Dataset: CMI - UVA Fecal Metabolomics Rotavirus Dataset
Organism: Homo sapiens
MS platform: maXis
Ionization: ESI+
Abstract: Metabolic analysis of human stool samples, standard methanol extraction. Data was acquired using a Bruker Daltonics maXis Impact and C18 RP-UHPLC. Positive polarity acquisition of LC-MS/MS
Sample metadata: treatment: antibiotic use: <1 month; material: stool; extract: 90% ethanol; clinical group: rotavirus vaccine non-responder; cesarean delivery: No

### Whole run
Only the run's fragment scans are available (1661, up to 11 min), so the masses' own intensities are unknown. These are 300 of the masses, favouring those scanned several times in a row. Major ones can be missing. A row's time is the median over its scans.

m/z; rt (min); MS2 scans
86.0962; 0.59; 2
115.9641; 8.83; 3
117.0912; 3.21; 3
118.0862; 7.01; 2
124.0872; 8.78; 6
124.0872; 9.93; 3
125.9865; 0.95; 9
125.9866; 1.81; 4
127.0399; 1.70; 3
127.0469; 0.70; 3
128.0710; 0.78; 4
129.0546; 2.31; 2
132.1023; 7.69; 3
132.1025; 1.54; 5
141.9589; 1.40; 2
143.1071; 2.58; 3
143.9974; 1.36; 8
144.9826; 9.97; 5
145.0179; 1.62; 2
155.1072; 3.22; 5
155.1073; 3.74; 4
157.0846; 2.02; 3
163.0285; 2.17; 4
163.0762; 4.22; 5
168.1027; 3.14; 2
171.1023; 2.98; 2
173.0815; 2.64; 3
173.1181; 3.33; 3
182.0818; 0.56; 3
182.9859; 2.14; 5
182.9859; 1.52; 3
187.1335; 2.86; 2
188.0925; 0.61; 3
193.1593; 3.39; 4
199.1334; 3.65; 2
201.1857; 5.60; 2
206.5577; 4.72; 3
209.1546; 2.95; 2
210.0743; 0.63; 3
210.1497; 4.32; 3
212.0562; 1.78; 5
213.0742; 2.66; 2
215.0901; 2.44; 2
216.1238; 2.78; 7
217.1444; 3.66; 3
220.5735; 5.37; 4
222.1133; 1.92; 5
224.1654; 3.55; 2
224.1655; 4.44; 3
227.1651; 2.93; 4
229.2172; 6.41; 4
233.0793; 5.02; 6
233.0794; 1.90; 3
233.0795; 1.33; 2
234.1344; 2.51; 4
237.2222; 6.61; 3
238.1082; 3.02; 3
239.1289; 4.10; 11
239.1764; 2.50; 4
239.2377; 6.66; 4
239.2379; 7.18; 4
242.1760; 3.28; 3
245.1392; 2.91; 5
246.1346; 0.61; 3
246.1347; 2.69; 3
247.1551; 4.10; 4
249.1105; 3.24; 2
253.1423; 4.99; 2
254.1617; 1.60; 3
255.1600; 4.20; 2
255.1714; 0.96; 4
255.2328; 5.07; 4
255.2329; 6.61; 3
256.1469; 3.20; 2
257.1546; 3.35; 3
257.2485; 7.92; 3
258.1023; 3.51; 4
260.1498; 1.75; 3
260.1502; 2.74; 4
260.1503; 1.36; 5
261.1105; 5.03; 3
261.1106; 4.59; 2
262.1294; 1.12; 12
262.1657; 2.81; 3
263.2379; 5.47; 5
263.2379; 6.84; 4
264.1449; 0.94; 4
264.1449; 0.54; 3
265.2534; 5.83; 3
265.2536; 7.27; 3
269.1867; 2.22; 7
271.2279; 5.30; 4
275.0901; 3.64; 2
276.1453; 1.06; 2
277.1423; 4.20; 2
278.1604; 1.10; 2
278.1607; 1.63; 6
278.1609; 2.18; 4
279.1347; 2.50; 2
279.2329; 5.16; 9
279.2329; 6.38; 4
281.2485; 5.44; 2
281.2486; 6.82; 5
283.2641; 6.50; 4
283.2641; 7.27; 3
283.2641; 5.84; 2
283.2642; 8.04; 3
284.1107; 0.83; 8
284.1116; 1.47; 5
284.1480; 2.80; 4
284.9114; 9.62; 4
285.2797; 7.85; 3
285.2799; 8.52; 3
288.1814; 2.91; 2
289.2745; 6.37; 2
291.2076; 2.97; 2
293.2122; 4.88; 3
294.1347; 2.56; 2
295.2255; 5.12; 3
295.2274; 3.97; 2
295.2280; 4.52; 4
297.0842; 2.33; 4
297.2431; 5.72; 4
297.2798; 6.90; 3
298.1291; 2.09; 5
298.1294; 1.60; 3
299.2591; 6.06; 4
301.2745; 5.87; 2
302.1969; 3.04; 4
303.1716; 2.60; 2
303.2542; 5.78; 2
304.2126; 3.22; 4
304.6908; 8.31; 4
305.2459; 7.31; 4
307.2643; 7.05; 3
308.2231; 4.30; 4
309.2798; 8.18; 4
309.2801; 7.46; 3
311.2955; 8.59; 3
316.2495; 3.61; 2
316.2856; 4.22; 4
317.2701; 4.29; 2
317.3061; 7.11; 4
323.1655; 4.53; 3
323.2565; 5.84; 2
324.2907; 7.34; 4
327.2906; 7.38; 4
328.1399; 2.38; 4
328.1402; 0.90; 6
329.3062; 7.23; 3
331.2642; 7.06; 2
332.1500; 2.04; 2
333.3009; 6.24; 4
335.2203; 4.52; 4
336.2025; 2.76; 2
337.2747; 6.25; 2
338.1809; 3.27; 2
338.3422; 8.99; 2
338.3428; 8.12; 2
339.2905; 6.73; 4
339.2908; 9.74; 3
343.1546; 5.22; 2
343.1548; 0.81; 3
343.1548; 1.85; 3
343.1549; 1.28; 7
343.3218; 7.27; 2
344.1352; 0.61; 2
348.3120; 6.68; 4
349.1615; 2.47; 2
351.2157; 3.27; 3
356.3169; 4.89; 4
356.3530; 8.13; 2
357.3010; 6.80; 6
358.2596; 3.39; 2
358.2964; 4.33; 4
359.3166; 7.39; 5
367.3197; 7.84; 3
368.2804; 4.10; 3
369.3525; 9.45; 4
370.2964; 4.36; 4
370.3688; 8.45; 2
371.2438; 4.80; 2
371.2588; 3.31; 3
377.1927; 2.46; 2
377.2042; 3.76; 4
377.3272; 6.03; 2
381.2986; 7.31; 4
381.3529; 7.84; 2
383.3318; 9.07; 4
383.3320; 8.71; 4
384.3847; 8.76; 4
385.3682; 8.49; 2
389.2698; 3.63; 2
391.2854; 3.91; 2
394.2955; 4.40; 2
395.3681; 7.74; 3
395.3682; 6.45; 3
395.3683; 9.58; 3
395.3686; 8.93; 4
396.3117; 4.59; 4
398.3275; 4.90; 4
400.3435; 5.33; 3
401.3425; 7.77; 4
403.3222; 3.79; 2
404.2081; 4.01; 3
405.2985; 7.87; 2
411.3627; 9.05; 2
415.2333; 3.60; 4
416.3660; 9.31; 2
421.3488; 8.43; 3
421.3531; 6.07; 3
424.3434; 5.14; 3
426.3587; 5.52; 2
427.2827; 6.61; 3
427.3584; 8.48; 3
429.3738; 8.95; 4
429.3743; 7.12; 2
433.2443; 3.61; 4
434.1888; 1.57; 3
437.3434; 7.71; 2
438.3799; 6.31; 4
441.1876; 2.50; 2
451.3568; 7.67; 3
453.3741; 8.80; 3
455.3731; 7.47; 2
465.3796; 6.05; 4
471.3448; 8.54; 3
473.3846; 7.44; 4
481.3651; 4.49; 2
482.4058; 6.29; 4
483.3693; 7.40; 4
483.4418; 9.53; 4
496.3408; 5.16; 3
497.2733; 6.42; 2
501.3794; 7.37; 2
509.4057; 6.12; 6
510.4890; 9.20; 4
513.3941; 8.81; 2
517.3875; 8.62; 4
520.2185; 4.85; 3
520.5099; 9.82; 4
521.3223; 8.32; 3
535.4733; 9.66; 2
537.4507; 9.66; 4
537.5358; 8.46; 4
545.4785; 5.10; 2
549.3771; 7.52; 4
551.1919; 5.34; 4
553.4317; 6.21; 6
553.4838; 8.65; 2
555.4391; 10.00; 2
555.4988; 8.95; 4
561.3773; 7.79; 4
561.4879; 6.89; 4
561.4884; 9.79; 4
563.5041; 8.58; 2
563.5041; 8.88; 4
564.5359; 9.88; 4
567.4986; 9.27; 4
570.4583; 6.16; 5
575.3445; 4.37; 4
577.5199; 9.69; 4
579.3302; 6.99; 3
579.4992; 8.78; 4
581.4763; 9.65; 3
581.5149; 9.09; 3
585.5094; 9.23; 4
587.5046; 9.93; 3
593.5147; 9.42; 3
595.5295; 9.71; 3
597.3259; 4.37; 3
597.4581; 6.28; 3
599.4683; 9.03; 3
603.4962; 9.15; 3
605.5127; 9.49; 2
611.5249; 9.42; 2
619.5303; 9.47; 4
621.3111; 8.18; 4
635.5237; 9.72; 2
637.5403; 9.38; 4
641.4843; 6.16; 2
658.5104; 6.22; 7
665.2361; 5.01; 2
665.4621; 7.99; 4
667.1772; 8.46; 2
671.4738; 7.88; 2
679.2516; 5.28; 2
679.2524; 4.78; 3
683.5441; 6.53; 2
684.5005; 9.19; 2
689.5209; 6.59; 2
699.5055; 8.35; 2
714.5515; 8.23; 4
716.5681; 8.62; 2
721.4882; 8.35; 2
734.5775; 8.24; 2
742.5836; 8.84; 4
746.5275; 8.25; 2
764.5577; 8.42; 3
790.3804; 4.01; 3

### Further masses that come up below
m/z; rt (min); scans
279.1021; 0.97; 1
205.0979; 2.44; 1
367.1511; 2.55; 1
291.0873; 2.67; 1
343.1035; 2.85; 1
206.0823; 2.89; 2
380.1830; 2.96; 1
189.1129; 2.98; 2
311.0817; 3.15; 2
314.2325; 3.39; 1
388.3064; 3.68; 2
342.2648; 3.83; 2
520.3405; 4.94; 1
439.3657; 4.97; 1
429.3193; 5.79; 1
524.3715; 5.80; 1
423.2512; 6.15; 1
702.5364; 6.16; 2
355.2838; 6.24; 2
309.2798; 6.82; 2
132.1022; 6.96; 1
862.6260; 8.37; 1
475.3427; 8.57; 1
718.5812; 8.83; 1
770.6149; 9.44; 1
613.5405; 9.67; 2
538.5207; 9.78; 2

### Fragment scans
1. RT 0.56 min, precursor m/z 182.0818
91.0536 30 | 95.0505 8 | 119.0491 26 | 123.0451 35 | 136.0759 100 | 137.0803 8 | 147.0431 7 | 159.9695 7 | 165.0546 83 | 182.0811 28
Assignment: Neutral formula C9H11NO3 ([M+H]+); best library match Tyrosine, SMILES c1(CC(N)C(=O)O)ccc(O)cc1. Compound class: Organic acids and derivatives > Carboxylic acids and derivatives.
Assigned peaks: 182.0811 C9H12NO3+ (precursor); 165.0546 C9H9O3+; 136.0759 C8H10NO+; 123.0451 C7H7O2+; 119.0491 C8H7O+; 91.0536 C7H7+

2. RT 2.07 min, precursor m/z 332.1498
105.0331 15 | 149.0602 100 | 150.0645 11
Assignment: C18H18O5, seen as [M+NH4]+; assigned to Diethylene glycol dibenzoate, O=C(OCCOCCOC(=O)c1ccccc1)c1ccccc1. Confidence 0.97. Likely class: Benzene and substituted derivatives.
Assigned peaks: 149.0602 C9H9O2+ (*CCOC(=O)c1ccccc1); 105.0331 C7H5O+ benzoyl
Ranked candidates for C18H18O5 [M+NH4]+: Diethylene glycol dibenzoate, O=C(OCCOCCOC(=O)c1ccccc1)c1ccccc1: 0.97; not listed: 0.03

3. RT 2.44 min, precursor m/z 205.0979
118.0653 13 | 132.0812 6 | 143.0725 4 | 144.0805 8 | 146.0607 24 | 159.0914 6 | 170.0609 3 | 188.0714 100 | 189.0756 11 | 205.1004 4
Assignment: [M+H]+, C11H12N2O2, NC(Cc1c[nH]c2ccccc12)C(=O)O, Tryptophan [level 2] Alternative with the same formula: O=C(O)CNCc1c[nH]c2ccccc12. Class: Organoheterocyclic compounds > Indoles and derivatives.
Assigned peaks: 188.0714 C11H10NO2+; 170.0609 C11H8NO+; 159.0914 C10H11N2+; 146.0607 C9H8NO+; 144.0805 C10H10N+; 132.0812 C9H10N+; 118.0653 C8H8N+

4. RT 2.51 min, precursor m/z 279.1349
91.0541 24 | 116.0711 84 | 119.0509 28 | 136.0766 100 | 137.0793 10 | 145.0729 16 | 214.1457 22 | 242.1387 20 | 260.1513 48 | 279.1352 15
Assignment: [M+H]+ of C14H18N2O4; a weak lead is tyrosyl-proline, NC(Cc1ccc(O)cc1)C(=O)N1CCCC1C(=O)O or something close to it. Confidence 0.57. Likely class: Carboxylic acids and derivatives.
Assigned peaks: 279.1352 C14H19N2O4+ (precursor); 136.0766 C8H10NO+; 116.0711 C5H10NO2+; 91.0541 C7H7+

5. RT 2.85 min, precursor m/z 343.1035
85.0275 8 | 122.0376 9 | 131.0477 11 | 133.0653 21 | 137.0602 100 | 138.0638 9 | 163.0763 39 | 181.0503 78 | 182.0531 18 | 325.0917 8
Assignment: [M+H-H2O]+ of C15H20O10; a weak lead is COc1cc(C(=O)OCC2OC(O)C(O)C(O)C2O)cc(OC)c1O or something close to it. A better scan would help confirm this. Confidence 0.50.
Assigned peaks: 325.0917 C15H17O8+; 181.0503 C9H9O4+; 163.0763 C10H11O2+; 137.0602 C8H9O2+; 133.0653 C9H9O+; 85.0275 C4H5O2+
Ranked candidates for C15H20O10 [M+H-H2O]+: COc1cc(C(=O)OCC2OC(O)C(O)C(O)C2O)cc(OC)c1O: 0.28; Benzoic acid + 1O, 2MeO, O-Hex, COc1cc(C(=O)OC2OC(CO)C(O)C(O)C2O)cc(OC)c1O: 0.08; Glucosyringic acid, COc1cc(C(=O)O)cc(OC)c1OC1OC(CO)C(O)C(O)C1O: 0.07; COc1cc(C(=O)OC2C(O)OC(CO)C(O)C2O)cc(OC)c1O: 0.03; not listed: 0.54

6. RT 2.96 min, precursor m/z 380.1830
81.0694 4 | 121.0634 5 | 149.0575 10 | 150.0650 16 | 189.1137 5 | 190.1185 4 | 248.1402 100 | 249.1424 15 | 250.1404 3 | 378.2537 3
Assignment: Likely CCCCCC(=O)Cc1cnc2ccn(C3OC(CO)C(O)C3O)c(=O)n12 (C18H25N3O6, [M+H]+). Confidence 0.73. Likely class: Pyrimidine nucleosides.
Assigned peaks: 248.1402 C13H18N3O2+ (*n1ccc2ncc(CC(=O)CCCCC)n2c1=O); 81.0694 C6H9+
Ranked candidates for C18H25N3O6 [M+H]+: CCCCCC(=O)Cc1cnc2ccn(C3OC(CO)C(O)C3O)c(=O)n12: 0.73; not listed: 0.27

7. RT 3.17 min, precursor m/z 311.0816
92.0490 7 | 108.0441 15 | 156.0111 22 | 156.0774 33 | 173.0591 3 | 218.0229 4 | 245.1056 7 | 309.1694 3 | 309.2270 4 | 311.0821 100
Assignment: Likely Sulfadimethoxine, COc1cc(NS(=O)(=O)c2ccc(N)cc2)nc(OC)n1 (C12H14N4O4S, [M+H]+). Confidence 0.78. Likely class: Benzene and substituted derivatives.
Assigned peaks: 311.0821 C12H15N4O4S+ (precursor); 218.0229 C6H8N3O4S+ (*S(=O)(=O)Nc1cc(OC)nc(OC)n1); 156.0774 C6H10N3O2+ (*Nc1cc(OC)nc(OC)n1); 156.0111 C6H6NO2S+ (*S(=O)(=O)c1ccc(N)cc1); 108.0441 C6H6NO+; 92.0490 C6H6N+ (*c1ccc(N)cc1)
Ranked candidates for C12H14N4O4S [M+H]+: Sulfadimethoxine, COc1cc(NS(=O)(=O)c2ccc(N)cc2)nc(OC)n1: 0.78; sulphamoprine, COc1cc(OC)nc(NS(=O)(=O)c2ccc(N)cc2)n1: 0.09; Sulfadoxine, COc1ncnc(NS(=O)(=O)c2ccc(N)cc2)c1OC: 0.05; not listed: 0.08

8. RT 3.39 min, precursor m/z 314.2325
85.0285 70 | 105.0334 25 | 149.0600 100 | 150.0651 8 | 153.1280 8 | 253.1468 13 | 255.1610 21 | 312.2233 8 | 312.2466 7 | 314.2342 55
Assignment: [M+H]+ of CAR 10:1, C17H31NO4 (rule-based lipid annotation). The chain is known only by its carbons and double bonds.
Assigned peaks: 314.2342 C17H32NO4+ (precursor); 153.1280 C10H17O+; 149.0600 C9H9O2+; 105.0334 C7H5O+; 85.0285 C4H5O2+

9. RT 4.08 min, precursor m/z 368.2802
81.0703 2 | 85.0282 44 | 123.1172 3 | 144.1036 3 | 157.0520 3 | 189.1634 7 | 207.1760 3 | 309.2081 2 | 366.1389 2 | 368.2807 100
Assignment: [M+H]+ of CAR 14:2, C21H37NO4 (rule-based lipid annotation).
Assigned peaks: 368.2807 C21H38NO4+ (precursor); 189.1634 C14H21+; 123.1172 C9H15+; 85.0282 C4H5O2+

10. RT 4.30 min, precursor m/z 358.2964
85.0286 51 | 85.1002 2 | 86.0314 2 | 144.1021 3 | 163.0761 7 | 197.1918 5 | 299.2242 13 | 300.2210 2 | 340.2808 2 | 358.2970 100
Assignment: acylcarnitine; CAR 13:0; C20H39NO4; [M+H]+.
Assigned peaks: 358.2970 C20H40NO4+ (precursor); 163.0761 C10H11O2+; 144.1021 C7H14NO2+; 85.0286 C4H5O2+

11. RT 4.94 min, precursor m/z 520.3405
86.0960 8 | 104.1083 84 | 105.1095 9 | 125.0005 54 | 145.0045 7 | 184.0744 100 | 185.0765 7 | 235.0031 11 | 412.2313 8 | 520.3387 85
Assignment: [M+H]+ of LPC 18:2, C26H50NO7P (rule-based lipid annotation).
Assigned peaks: 520.3387 C26H51NO7P+ (precursor); 184.0744 C5H15NO4P+; 145.0045 C5H6O3P+; 125.0005 C2H6O4P+; 86.0960 C5H12N+

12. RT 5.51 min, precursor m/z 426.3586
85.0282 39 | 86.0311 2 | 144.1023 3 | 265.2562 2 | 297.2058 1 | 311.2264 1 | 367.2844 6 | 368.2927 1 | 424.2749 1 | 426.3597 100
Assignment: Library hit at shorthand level: CAR 18:1 | C25H47NO4 | [M+H]+. Class: acylcarnitine.
Assigned peaks: 426.3597 C25H48NO4+ (precursor); 367.2844 C22H39O4+; 144.1023 C7H14NO2+; 85.0282 C4H5O2+

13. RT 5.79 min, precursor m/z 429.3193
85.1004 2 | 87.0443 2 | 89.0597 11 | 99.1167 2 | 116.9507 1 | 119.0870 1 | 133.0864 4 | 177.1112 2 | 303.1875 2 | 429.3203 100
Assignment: [M+Na]+ of C22H46O6; a weak lead is Laureth-5, CCCCCCCCCCCCOCCOCCOCCOCCOCCO or something close to it. This ion alone may not settle the call. Confidence 0.54.
Assigned peaks: 429.3203 C22H46NaO6+ (precursor); 99.1167 C7H15+; 87.0443 C4H7O2+; 85.1004 C6H13+

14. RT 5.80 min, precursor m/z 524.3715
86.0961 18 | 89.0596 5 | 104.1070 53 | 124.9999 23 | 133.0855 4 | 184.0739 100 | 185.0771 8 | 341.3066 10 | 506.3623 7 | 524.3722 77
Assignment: Fragments are those of a lysophosphatidylcholine. Mass fits LPC 18:0, C26H54NO7P, as [M+H]+. Branching and the place of the chain on the backbone are not determined.
Assigned peaks: 524.3722 C26H55NO7P+ (precursor); 506.3623 C26H53NO6P+; 341.3066 C21H41O3+; 184.0739 C5H15NO4P+; 124.9999 C2H6O4P+; 104.1070 C5H14NO+; 86.0961 C5H12N+

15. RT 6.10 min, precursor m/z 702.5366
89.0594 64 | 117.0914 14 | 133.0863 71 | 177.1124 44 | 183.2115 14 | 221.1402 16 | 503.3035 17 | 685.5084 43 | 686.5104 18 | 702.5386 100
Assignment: [M+NH4]+ of C35H72O12; a weak lead is CCCCCCCCCCCCCOCCOCCOCCOCCOCCOCCOCCOCCOCCOCCOCCO or something close to it. Confidence 0.52. Likely class: Organooxygen compounds.
Assigned peaks: 702.5386 C35H76NO12+ (precursor); 685.5084 C35H73O12+; 183.2115 C13H27+; 177.1124 C8H17O4+; 133.0863 C6H13O3+; 117.0914 C6H13O2+; 89.0594 C4H9O2+
Ranked candidates for C35H72O12 [M+NH4]+: CCCCCCCCCCCCCOCCOCCOCCOCCOCCOCCOCCOCCOCCOCCOCCO: 0.41; CC(C)CCCCCCCCCCOCCOCCOCCOCCOCCOCCOCCOCCOCCOCCOCCO: 0.07; not listed: 0.52

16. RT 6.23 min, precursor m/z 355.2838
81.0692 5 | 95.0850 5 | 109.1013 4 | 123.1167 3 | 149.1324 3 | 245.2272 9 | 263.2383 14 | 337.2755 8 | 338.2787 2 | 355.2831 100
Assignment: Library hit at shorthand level: MG 18:2 | C21H38O4 | [M+H]+. Belongs to monoacylglycerol.
Assigned peaks: 355.2831 C21H39O4+ (precursor); 337.2755 C21H37O3+; 263.2383 C18H31O+; 245.2272 C18H29+; 149.1324 C11H17+; 123.1167 C9H15+; 109.1013 C8H13+; 95.0850 C7H11+; 81.0692 C6H9+

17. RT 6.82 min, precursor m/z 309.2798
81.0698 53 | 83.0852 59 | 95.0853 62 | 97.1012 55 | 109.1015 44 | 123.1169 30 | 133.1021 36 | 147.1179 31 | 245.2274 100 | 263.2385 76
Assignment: [M+H]+ of FA 18:2 ethyl ester, C20H36O2; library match, given at the level the spectrum supports. Double-bond position and branching are not determined. Belongs to fatty acid ester.
Assigned peaks: 263.2385 C18H31O+; 245.2274 C18H29+; 147.1179 C11H15+; 133.1021 C10H13+; 123.1169 C9H15+; 109.1015 C8H13+; 97.1012 C7H13+; 95.0853 C7H11+; 83.0852 C6H11+; 81.0698 C6H9+

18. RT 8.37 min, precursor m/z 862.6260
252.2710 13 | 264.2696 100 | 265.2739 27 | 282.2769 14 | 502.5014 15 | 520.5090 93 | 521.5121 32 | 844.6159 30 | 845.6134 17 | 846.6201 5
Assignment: [M+H]+ of Hex2Cer 18:1;O2/16:0, C46H87NO13; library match, given at the level the spectrum supports. (dihexosylceramide).
Assigned peaks: 844.6159 C46H86NO12+; 520.5090 C34H66NO2+; 264.2696 C18H34N+

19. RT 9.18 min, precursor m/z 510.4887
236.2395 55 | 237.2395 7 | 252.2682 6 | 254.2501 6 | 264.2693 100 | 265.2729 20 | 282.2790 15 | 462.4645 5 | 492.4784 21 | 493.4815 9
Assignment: The fragments point to ceramide: Cer 18:1;O2/14:0, C32H63NO3, [M+H]+.
Assigned peaks: 492.4784 C32H62NO2+; 282.2790 C18H36NO+; 264.2693 C18H34N+; 252.2682 C17H34N+

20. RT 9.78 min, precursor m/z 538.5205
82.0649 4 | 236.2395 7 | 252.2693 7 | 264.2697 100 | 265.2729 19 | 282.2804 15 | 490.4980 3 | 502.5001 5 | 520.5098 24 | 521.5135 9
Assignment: Fragments are those of a ceramide. Mass fits Cer 18:1;O2/16:0, C34H67NO3, as [M+H]+. Double-bond positions are not determined.
Assigned peaks: 520.5098 C34H66NO2+; 502.5001 C34H64NO+; 282.2804 C18H36NO+; 264.2697 C18H34N+; 252.2693 C17H34N+

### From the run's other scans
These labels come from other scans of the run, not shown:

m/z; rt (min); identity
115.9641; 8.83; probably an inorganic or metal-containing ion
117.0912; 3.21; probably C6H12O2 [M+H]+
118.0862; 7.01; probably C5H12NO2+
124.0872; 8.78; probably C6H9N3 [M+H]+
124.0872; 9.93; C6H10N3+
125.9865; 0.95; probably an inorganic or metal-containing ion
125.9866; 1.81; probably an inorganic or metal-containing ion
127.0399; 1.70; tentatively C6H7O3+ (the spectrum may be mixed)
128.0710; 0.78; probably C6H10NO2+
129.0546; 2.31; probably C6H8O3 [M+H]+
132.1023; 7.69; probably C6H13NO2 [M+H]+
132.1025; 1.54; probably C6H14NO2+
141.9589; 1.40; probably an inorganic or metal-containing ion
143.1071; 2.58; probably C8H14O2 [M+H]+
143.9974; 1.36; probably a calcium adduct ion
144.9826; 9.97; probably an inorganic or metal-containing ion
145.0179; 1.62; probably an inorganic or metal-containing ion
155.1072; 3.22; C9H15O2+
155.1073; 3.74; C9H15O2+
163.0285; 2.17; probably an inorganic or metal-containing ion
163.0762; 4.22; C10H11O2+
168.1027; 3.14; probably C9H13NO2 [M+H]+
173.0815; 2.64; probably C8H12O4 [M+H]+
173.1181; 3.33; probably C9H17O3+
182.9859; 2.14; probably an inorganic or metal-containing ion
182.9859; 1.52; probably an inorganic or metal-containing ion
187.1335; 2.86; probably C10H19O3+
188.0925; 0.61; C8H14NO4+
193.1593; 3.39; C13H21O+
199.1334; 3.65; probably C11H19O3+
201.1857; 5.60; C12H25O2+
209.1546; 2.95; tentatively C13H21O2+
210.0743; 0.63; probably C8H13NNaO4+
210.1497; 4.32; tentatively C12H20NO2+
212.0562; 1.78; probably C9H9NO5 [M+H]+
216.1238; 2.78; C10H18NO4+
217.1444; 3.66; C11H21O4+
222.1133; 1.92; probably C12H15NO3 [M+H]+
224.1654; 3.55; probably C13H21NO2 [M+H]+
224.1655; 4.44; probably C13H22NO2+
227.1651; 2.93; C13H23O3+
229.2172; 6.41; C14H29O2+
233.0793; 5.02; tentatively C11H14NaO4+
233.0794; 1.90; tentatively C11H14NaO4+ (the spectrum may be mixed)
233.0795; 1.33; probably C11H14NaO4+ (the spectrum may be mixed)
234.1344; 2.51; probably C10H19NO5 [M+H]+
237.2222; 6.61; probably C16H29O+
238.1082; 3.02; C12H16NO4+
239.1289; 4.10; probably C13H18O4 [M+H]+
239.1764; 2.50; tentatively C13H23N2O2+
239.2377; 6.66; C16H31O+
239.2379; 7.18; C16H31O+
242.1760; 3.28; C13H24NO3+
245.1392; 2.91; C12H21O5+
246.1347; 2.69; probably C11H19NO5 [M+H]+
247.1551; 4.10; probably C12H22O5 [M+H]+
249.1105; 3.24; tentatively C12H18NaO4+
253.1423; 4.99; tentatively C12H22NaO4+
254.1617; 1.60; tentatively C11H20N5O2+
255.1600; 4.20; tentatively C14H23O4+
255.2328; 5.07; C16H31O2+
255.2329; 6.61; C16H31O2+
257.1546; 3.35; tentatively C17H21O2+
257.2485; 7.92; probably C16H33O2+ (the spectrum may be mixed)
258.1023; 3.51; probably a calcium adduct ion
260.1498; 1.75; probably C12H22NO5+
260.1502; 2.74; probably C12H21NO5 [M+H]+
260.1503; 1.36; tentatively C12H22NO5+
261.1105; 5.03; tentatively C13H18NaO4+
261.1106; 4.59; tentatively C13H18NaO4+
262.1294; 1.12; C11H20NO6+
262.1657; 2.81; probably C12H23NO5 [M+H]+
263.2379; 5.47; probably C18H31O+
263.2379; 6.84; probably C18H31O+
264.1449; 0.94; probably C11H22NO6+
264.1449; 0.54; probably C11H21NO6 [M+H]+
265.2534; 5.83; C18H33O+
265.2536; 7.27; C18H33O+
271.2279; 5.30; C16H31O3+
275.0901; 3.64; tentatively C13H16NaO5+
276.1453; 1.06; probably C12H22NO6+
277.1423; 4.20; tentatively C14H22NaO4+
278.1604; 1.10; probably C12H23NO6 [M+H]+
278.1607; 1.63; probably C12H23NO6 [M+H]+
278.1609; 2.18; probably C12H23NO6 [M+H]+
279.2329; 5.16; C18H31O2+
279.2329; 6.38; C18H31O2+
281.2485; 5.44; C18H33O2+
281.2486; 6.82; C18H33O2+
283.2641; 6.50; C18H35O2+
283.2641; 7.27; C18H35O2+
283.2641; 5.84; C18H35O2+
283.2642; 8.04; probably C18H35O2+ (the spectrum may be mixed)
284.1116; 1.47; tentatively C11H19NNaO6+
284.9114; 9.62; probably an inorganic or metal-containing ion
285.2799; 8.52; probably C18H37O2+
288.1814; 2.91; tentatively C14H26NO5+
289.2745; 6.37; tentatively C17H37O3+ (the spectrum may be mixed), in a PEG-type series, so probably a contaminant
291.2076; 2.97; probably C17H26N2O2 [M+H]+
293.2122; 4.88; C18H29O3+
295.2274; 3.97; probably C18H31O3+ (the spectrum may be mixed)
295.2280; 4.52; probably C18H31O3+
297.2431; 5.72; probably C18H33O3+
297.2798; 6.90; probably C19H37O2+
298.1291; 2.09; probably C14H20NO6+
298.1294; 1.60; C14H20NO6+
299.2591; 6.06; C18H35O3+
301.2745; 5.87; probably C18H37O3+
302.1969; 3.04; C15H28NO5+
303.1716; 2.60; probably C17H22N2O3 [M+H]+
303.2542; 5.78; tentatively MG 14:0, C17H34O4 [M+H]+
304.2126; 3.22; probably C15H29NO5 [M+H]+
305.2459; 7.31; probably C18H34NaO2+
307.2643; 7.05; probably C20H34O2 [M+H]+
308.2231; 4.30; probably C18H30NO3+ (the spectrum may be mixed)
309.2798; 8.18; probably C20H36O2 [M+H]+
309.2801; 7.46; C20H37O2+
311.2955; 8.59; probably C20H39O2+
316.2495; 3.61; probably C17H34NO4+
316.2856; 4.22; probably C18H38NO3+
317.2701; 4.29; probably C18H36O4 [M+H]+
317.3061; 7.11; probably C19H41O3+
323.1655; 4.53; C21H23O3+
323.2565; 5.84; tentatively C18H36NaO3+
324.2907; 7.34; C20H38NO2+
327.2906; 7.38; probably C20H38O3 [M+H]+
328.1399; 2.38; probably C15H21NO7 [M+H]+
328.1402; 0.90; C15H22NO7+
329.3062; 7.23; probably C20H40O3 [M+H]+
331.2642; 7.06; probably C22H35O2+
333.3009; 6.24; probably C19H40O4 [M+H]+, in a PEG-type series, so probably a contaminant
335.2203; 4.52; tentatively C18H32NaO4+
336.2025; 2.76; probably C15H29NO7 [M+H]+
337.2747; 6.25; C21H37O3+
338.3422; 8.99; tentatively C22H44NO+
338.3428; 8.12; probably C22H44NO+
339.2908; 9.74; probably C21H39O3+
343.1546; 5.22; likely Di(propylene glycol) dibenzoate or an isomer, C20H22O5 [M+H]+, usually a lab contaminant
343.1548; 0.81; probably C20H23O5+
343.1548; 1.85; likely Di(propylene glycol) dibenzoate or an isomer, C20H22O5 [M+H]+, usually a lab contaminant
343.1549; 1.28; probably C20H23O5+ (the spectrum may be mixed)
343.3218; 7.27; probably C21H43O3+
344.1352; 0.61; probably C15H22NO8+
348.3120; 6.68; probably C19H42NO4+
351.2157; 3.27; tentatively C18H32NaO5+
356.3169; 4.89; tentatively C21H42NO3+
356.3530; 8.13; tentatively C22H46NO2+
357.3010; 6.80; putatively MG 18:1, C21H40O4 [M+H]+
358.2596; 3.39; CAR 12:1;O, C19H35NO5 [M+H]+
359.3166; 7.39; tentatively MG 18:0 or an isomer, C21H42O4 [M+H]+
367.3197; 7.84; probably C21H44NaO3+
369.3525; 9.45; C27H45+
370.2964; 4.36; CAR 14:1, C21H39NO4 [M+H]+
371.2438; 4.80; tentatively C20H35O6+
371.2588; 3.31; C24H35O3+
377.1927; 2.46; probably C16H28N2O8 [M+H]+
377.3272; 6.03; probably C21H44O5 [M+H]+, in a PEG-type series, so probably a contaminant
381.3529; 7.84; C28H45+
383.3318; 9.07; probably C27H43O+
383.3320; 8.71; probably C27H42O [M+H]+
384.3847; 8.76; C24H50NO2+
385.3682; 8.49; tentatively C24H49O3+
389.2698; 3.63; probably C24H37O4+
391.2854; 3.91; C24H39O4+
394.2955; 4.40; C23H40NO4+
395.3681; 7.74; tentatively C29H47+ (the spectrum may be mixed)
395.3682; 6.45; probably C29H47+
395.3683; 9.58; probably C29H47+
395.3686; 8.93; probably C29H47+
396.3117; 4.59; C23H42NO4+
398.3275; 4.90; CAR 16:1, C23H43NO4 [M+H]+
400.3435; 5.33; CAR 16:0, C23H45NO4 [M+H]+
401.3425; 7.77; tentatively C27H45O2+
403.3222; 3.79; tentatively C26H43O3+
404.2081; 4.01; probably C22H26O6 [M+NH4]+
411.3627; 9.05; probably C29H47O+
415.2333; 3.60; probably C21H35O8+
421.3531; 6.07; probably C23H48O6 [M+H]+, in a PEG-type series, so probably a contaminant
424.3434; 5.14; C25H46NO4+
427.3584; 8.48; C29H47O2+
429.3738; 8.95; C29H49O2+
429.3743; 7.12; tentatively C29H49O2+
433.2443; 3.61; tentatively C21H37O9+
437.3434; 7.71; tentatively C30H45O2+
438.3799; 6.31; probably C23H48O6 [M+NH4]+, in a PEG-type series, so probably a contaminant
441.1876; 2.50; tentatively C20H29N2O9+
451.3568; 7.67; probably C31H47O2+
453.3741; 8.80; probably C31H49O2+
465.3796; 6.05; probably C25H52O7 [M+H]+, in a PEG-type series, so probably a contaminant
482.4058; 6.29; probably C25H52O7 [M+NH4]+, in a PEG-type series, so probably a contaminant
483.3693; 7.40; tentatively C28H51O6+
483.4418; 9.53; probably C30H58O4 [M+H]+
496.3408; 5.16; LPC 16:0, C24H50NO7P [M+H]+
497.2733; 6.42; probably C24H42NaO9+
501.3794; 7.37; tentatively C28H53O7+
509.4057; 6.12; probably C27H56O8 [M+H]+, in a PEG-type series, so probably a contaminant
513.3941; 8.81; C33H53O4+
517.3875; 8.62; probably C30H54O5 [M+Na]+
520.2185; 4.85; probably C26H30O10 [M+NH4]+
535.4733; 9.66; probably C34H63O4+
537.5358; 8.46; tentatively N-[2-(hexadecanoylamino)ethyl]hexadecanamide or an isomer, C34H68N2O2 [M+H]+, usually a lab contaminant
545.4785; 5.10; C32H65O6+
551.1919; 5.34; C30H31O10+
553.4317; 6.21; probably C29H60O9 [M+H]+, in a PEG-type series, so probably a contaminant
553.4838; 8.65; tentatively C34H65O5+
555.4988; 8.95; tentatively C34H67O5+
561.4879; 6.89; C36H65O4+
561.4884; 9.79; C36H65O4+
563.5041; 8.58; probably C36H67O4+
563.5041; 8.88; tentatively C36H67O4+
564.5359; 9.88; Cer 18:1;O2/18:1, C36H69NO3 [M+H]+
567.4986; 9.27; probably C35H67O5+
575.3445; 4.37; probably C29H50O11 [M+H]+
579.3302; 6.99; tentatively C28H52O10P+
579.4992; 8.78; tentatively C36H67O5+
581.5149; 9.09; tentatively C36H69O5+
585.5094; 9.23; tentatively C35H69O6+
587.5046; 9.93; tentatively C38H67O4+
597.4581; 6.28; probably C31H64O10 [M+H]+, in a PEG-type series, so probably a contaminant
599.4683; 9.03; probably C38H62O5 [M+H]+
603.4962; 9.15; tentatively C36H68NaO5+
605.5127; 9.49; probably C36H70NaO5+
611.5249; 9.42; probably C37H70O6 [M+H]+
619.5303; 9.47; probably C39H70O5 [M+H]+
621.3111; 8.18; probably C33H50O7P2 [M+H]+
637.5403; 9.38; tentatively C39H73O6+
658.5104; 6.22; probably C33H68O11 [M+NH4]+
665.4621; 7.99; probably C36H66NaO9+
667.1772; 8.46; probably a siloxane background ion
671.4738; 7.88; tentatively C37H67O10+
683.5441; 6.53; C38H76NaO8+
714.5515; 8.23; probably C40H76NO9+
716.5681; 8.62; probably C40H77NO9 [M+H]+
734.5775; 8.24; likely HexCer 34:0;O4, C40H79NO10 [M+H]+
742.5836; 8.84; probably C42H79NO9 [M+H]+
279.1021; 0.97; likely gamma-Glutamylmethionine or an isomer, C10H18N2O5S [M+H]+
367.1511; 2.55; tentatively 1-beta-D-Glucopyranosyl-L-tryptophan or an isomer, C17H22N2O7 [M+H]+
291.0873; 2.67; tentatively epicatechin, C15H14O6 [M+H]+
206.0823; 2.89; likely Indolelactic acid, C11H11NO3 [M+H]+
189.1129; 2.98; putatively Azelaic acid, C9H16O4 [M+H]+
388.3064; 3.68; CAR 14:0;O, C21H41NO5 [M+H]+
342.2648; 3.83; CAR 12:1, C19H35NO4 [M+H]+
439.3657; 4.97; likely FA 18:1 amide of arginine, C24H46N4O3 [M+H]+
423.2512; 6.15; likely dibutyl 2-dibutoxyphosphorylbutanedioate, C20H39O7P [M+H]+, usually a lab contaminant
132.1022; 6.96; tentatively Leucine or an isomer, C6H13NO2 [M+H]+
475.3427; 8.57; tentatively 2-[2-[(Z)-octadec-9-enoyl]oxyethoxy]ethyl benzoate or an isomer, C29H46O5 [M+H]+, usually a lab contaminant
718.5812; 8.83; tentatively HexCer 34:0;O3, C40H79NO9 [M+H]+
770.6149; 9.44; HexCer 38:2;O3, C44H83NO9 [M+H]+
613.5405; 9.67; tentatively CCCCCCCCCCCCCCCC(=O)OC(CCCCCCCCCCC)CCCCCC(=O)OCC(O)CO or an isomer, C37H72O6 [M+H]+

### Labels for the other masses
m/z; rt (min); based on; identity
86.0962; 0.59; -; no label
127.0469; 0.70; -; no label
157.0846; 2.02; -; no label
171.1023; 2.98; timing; probably [M+H-H2O]+ of the molecule that gives 189.1129 (putatively Azelaic acid)
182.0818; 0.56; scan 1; putatively Tyrosine, C9H11NO3 [M+H]+
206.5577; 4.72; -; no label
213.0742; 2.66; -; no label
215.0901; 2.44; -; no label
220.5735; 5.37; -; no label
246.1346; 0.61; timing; probably [M+H-H2O]+ of the molecule that gives 264.1449 (C11H21NO6)
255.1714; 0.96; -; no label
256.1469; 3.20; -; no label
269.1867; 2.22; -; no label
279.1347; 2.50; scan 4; tentatively tyrosyl-proline or an isomer, C14H18N2O4 [M+H]+
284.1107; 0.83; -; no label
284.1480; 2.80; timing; probably [M+Na]+ of the molecule that gives 262.1657 (C12H23NO5)
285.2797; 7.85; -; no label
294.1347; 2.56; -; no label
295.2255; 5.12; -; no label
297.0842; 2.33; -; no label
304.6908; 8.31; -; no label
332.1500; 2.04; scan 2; Diethylene glycol dibenzoate, C18H18O5 [M+NH4]+, usually a lab contaminant
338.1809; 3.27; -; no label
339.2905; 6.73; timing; probably [M+H-H2O]+ of the molecule that gives 357.3010 (putatively MG 18:1)
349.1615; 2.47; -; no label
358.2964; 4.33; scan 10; CAR 13:0, C20H39NO4 [M+H]+
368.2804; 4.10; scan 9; CAR 14:2, C21H37NO4 [M+H]+
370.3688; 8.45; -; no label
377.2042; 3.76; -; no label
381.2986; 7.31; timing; probably [M+Na]+ of the molecule that gives 359.3166 (tentatively MG 18:0 or an isomer)
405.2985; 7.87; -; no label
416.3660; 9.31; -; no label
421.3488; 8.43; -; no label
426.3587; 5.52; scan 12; putatively CAR 18:1, C25H47NO4 [M+H]+
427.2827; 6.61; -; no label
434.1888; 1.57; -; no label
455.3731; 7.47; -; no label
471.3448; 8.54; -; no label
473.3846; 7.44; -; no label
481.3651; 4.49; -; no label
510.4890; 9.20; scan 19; Cer 18:1;O2/14:0, C32H63NO3 [M+H]+
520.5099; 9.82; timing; probably [M+H-H2O]+ of the molecule that gives 538.5207 (Cer 18:1;O2/16:0)
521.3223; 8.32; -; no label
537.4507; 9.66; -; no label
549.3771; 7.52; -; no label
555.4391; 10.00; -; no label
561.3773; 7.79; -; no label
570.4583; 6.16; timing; probably [M+NH4]+ of the molecule that gives 553.4317 (C29H60O9), in a PEG-type series, so probably a contaminant
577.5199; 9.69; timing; probably [M+H-2H2O]+ of the molecule that gives 613.5405 (C37H72O6)
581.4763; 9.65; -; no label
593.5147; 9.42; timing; probably [M+H-H2O]+ of the molecule that gives 611.5249 (C37H70O6)
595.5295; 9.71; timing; probably [M+H-H2O]+ of the molecule that gives 613.5405 (C37H72O6)
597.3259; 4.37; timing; probably [M+Na]+ of the molecule that gives 575.3445 (C29H50O11)
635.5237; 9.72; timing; probably [M+Na]+ of the molecule that gives 613.5405 (C37H72O6)
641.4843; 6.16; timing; probably [M+H]+ of the molecule that gives 658.5104 (C33H68O11)
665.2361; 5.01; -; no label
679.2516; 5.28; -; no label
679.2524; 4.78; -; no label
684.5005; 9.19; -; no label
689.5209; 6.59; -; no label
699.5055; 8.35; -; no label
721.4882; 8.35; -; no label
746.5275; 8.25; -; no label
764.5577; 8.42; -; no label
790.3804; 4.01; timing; probably [2M+NH4]+ of the molecule that gives 404.2081 (C22H26O6)
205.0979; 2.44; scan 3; putatively Tryptophan or an isomer, C11H12N2O2 [M+H]+
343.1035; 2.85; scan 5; tentatively COc1cc(C(=O)OCC2OC(O)C(O)C(O)C2O)cc(OC)c1O or an isomer, C15H20O10 [M+H-H2O]+
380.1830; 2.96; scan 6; likely CCCCCC(=O)Cc1cnc2ccn(C3OC(CO)C(O)C3O)c(=O)n12, C18H25N3O6 [M+H]+
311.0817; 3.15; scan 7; likely Sulfadimethoxine, C12H14N4O4S [M+H]+, often an added standard
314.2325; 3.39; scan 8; CAR 10:1, C17H31NO4 [M+H]+
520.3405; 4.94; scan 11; LPC 18:2, C26H50NO7P [M+H]+
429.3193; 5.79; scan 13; tentatively Laureth-5 or an isomer, C22H46O6 [M+Na]+, usually a lab contaminant
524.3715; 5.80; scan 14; LPC 18:0, C26H54NO7P [M+H]+
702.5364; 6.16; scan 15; tentatively CCCCCCCCCCCCCOCCOCCOCCOCCOCCOCCOCCOCCOCCOCCOCCO or an isomer, C35H72O12 [M+NH4]+, usually a lab contaminant
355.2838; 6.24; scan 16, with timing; putatively MG 18:2, C21H38O4 [M+H]+, though it may just be [M+Na]+ of the molecule that gives 333.3009 (C19H40O4)
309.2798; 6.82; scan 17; putatively FA 18:2 ethyl ester, C20H36O2 [M+H]+
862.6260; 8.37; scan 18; putatively Hex2Cer 18:1;O2/16:0, C46H87NO13 [M+H]+
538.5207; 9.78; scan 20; Cer 18:1;O2/16:0, C34H67NO3 [M+H]+

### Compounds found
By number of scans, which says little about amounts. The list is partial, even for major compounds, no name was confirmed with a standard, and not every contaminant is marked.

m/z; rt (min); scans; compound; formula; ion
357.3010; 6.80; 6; putatively MG 18:1; C21H40O4; [M+H]+
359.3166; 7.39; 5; tentatively MG 18:0 or an isomer; C21H42O4; [M+H]+
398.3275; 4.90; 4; CAR 16:1; C23H43NO4; [M+H]+
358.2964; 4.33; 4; CAR 13:0; C20H39NO4; [M+H]+
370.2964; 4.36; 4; CAR 14:1; C21H39NO4; [M+H]+
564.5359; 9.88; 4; Cer 18:1;O2/18:1; C36H69NO3; [M+H]+
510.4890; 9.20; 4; Cer 18:1;O2/14:0; C32H63NO3; [M+H]+
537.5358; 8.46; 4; tentatively N-[2-(hexadecanoylamino)ethyl]hexadecanamide or an isomer, usually a lab contaminant; C34H68N2O2; [M+H]+
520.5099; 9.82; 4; Cer 18:1;O2/16:0; C34H67NO3; probably [M+H-H2O]+
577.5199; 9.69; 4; tentatively CCCCCCCCCCCCCCCC(=O)OC(CCCCCCCCCCC)CCCCCC(=O)OCC(O)CO or an isomer; C37H72O6; probably [M+H-2H2O]+
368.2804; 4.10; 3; CAR 14:2; C21H37NO4; [M+H]+
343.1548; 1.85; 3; likely Di(propylene glycol) dibenzoate or an isomer, usually a lab contaminant; C20H22O5; [M+H]+
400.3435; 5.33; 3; CAR 16:0; C23H45NO4; [M+H]+
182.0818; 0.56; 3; putatively Tyrosine; C9H11NO3; [M+H]+
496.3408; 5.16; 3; LPC 16:0; C24H50NO7P; [M+H]+
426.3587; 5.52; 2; putatively CAR 18:1; C25H47NO4; [M+H]+
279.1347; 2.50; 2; tentatively tyrosyl-proline or an isomer; C14H18N2O4; [M+H]+
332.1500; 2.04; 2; Diethylene glycol dibenzoate, usually a lab contaminant; C18H18O5; [M+NH4]+
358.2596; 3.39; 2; CAR 12:1;O; C19H35NO5; [M+H]+
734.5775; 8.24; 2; likely HexCer 34:0;O4; C40H79NO10; [M+H]+
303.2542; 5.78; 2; tentatively MG 14:0; C17H34O4; [M+H]+
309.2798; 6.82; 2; putatively FA 18:2 ethyl ester; C20H36O2; [M+H]+
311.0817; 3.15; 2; likely Sulfadimethoxine, often an added standard; C12H14N4O4S; [M+H]+
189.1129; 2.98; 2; putatively Azelaic acid; C9H16O4; [M+H]+
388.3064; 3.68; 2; CAR 14:0;O; C21H41NO5; [M+H]+
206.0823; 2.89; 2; likely Indolelactic acid; C11H11NO3; [M+H]+
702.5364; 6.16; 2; tentatively CCCCCCCCCCCCCOCCOCCOCCOCCOCCOCCOCCOCCOCCOCCOCCO or an isomer, usually a lab contaminant; C35H72O12; [M+NH4]+
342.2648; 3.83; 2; CAR 12:1; C19H35NO4; [M+H]+
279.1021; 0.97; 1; likely gamma-Glutamylmethionine or an isomer; C10H18N2O5S; [M+H]+
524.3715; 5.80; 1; LPC 18:0; C26H54NO7P; [M+H]+
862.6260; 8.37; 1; putatively Hex2Cer 18:1;O2/16:0; C46H87NO13; [M+H]+
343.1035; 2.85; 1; tentatively COc1cc(C(=O)OCC2OC(O)C(O)C(O)C2O)cc(OC)c1O or an isomer; C15H20O10; [M+H-H2O]+
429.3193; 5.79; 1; tentatively Laureth-5 or an isomer, usually a lab contaminant; C22H46O6; [M+Na]+
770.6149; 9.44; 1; HexCer 38:2;O3; C44H83NO9; [M+H]+
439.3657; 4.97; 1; likely FA 18:1 amide of arginine; C24H46N4O3; [M+H]+
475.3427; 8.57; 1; tentatively 2-[2-[(Z)-octadec-9-enoyl]oxyethoxy]ethyl benzoate or an isomer, usually a lab contaminant; C29H46O5; [M+H]+
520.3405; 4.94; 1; LPC 18:2; C26H50NO7P; [M+H]+
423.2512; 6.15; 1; likely dibutyl 2-dibutoxyphosphorylbutanedioate, usually a lab contaminant; C20H39O7P; [M+H]+
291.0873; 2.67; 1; tentatively epicatechin; C15H14O6; [M+H]+
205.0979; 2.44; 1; putatively Tryptophan or an isomer; C11H12N2O2; [M+H]+
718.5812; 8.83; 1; tentatively HexCer 34:0;O3; C40H79NO9; [M+H]+
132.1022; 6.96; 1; tentatively Leucine or an isomer; C6H13NO2; [M+H]+
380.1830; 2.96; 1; likely CCCCCC(=O)Cc1cnc2ccn(C3OC(CO)C(O)C3O)c(=O)n12; C18H25N3O6; [M+H]+
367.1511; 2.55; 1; tentatively 1-beta-D-Glucopyranosyl-L-tryptophan or an isomer; C17H22N2O7; [M+H]+
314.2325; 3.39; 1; CAR 10:1; C17H31NO4; [M+H]+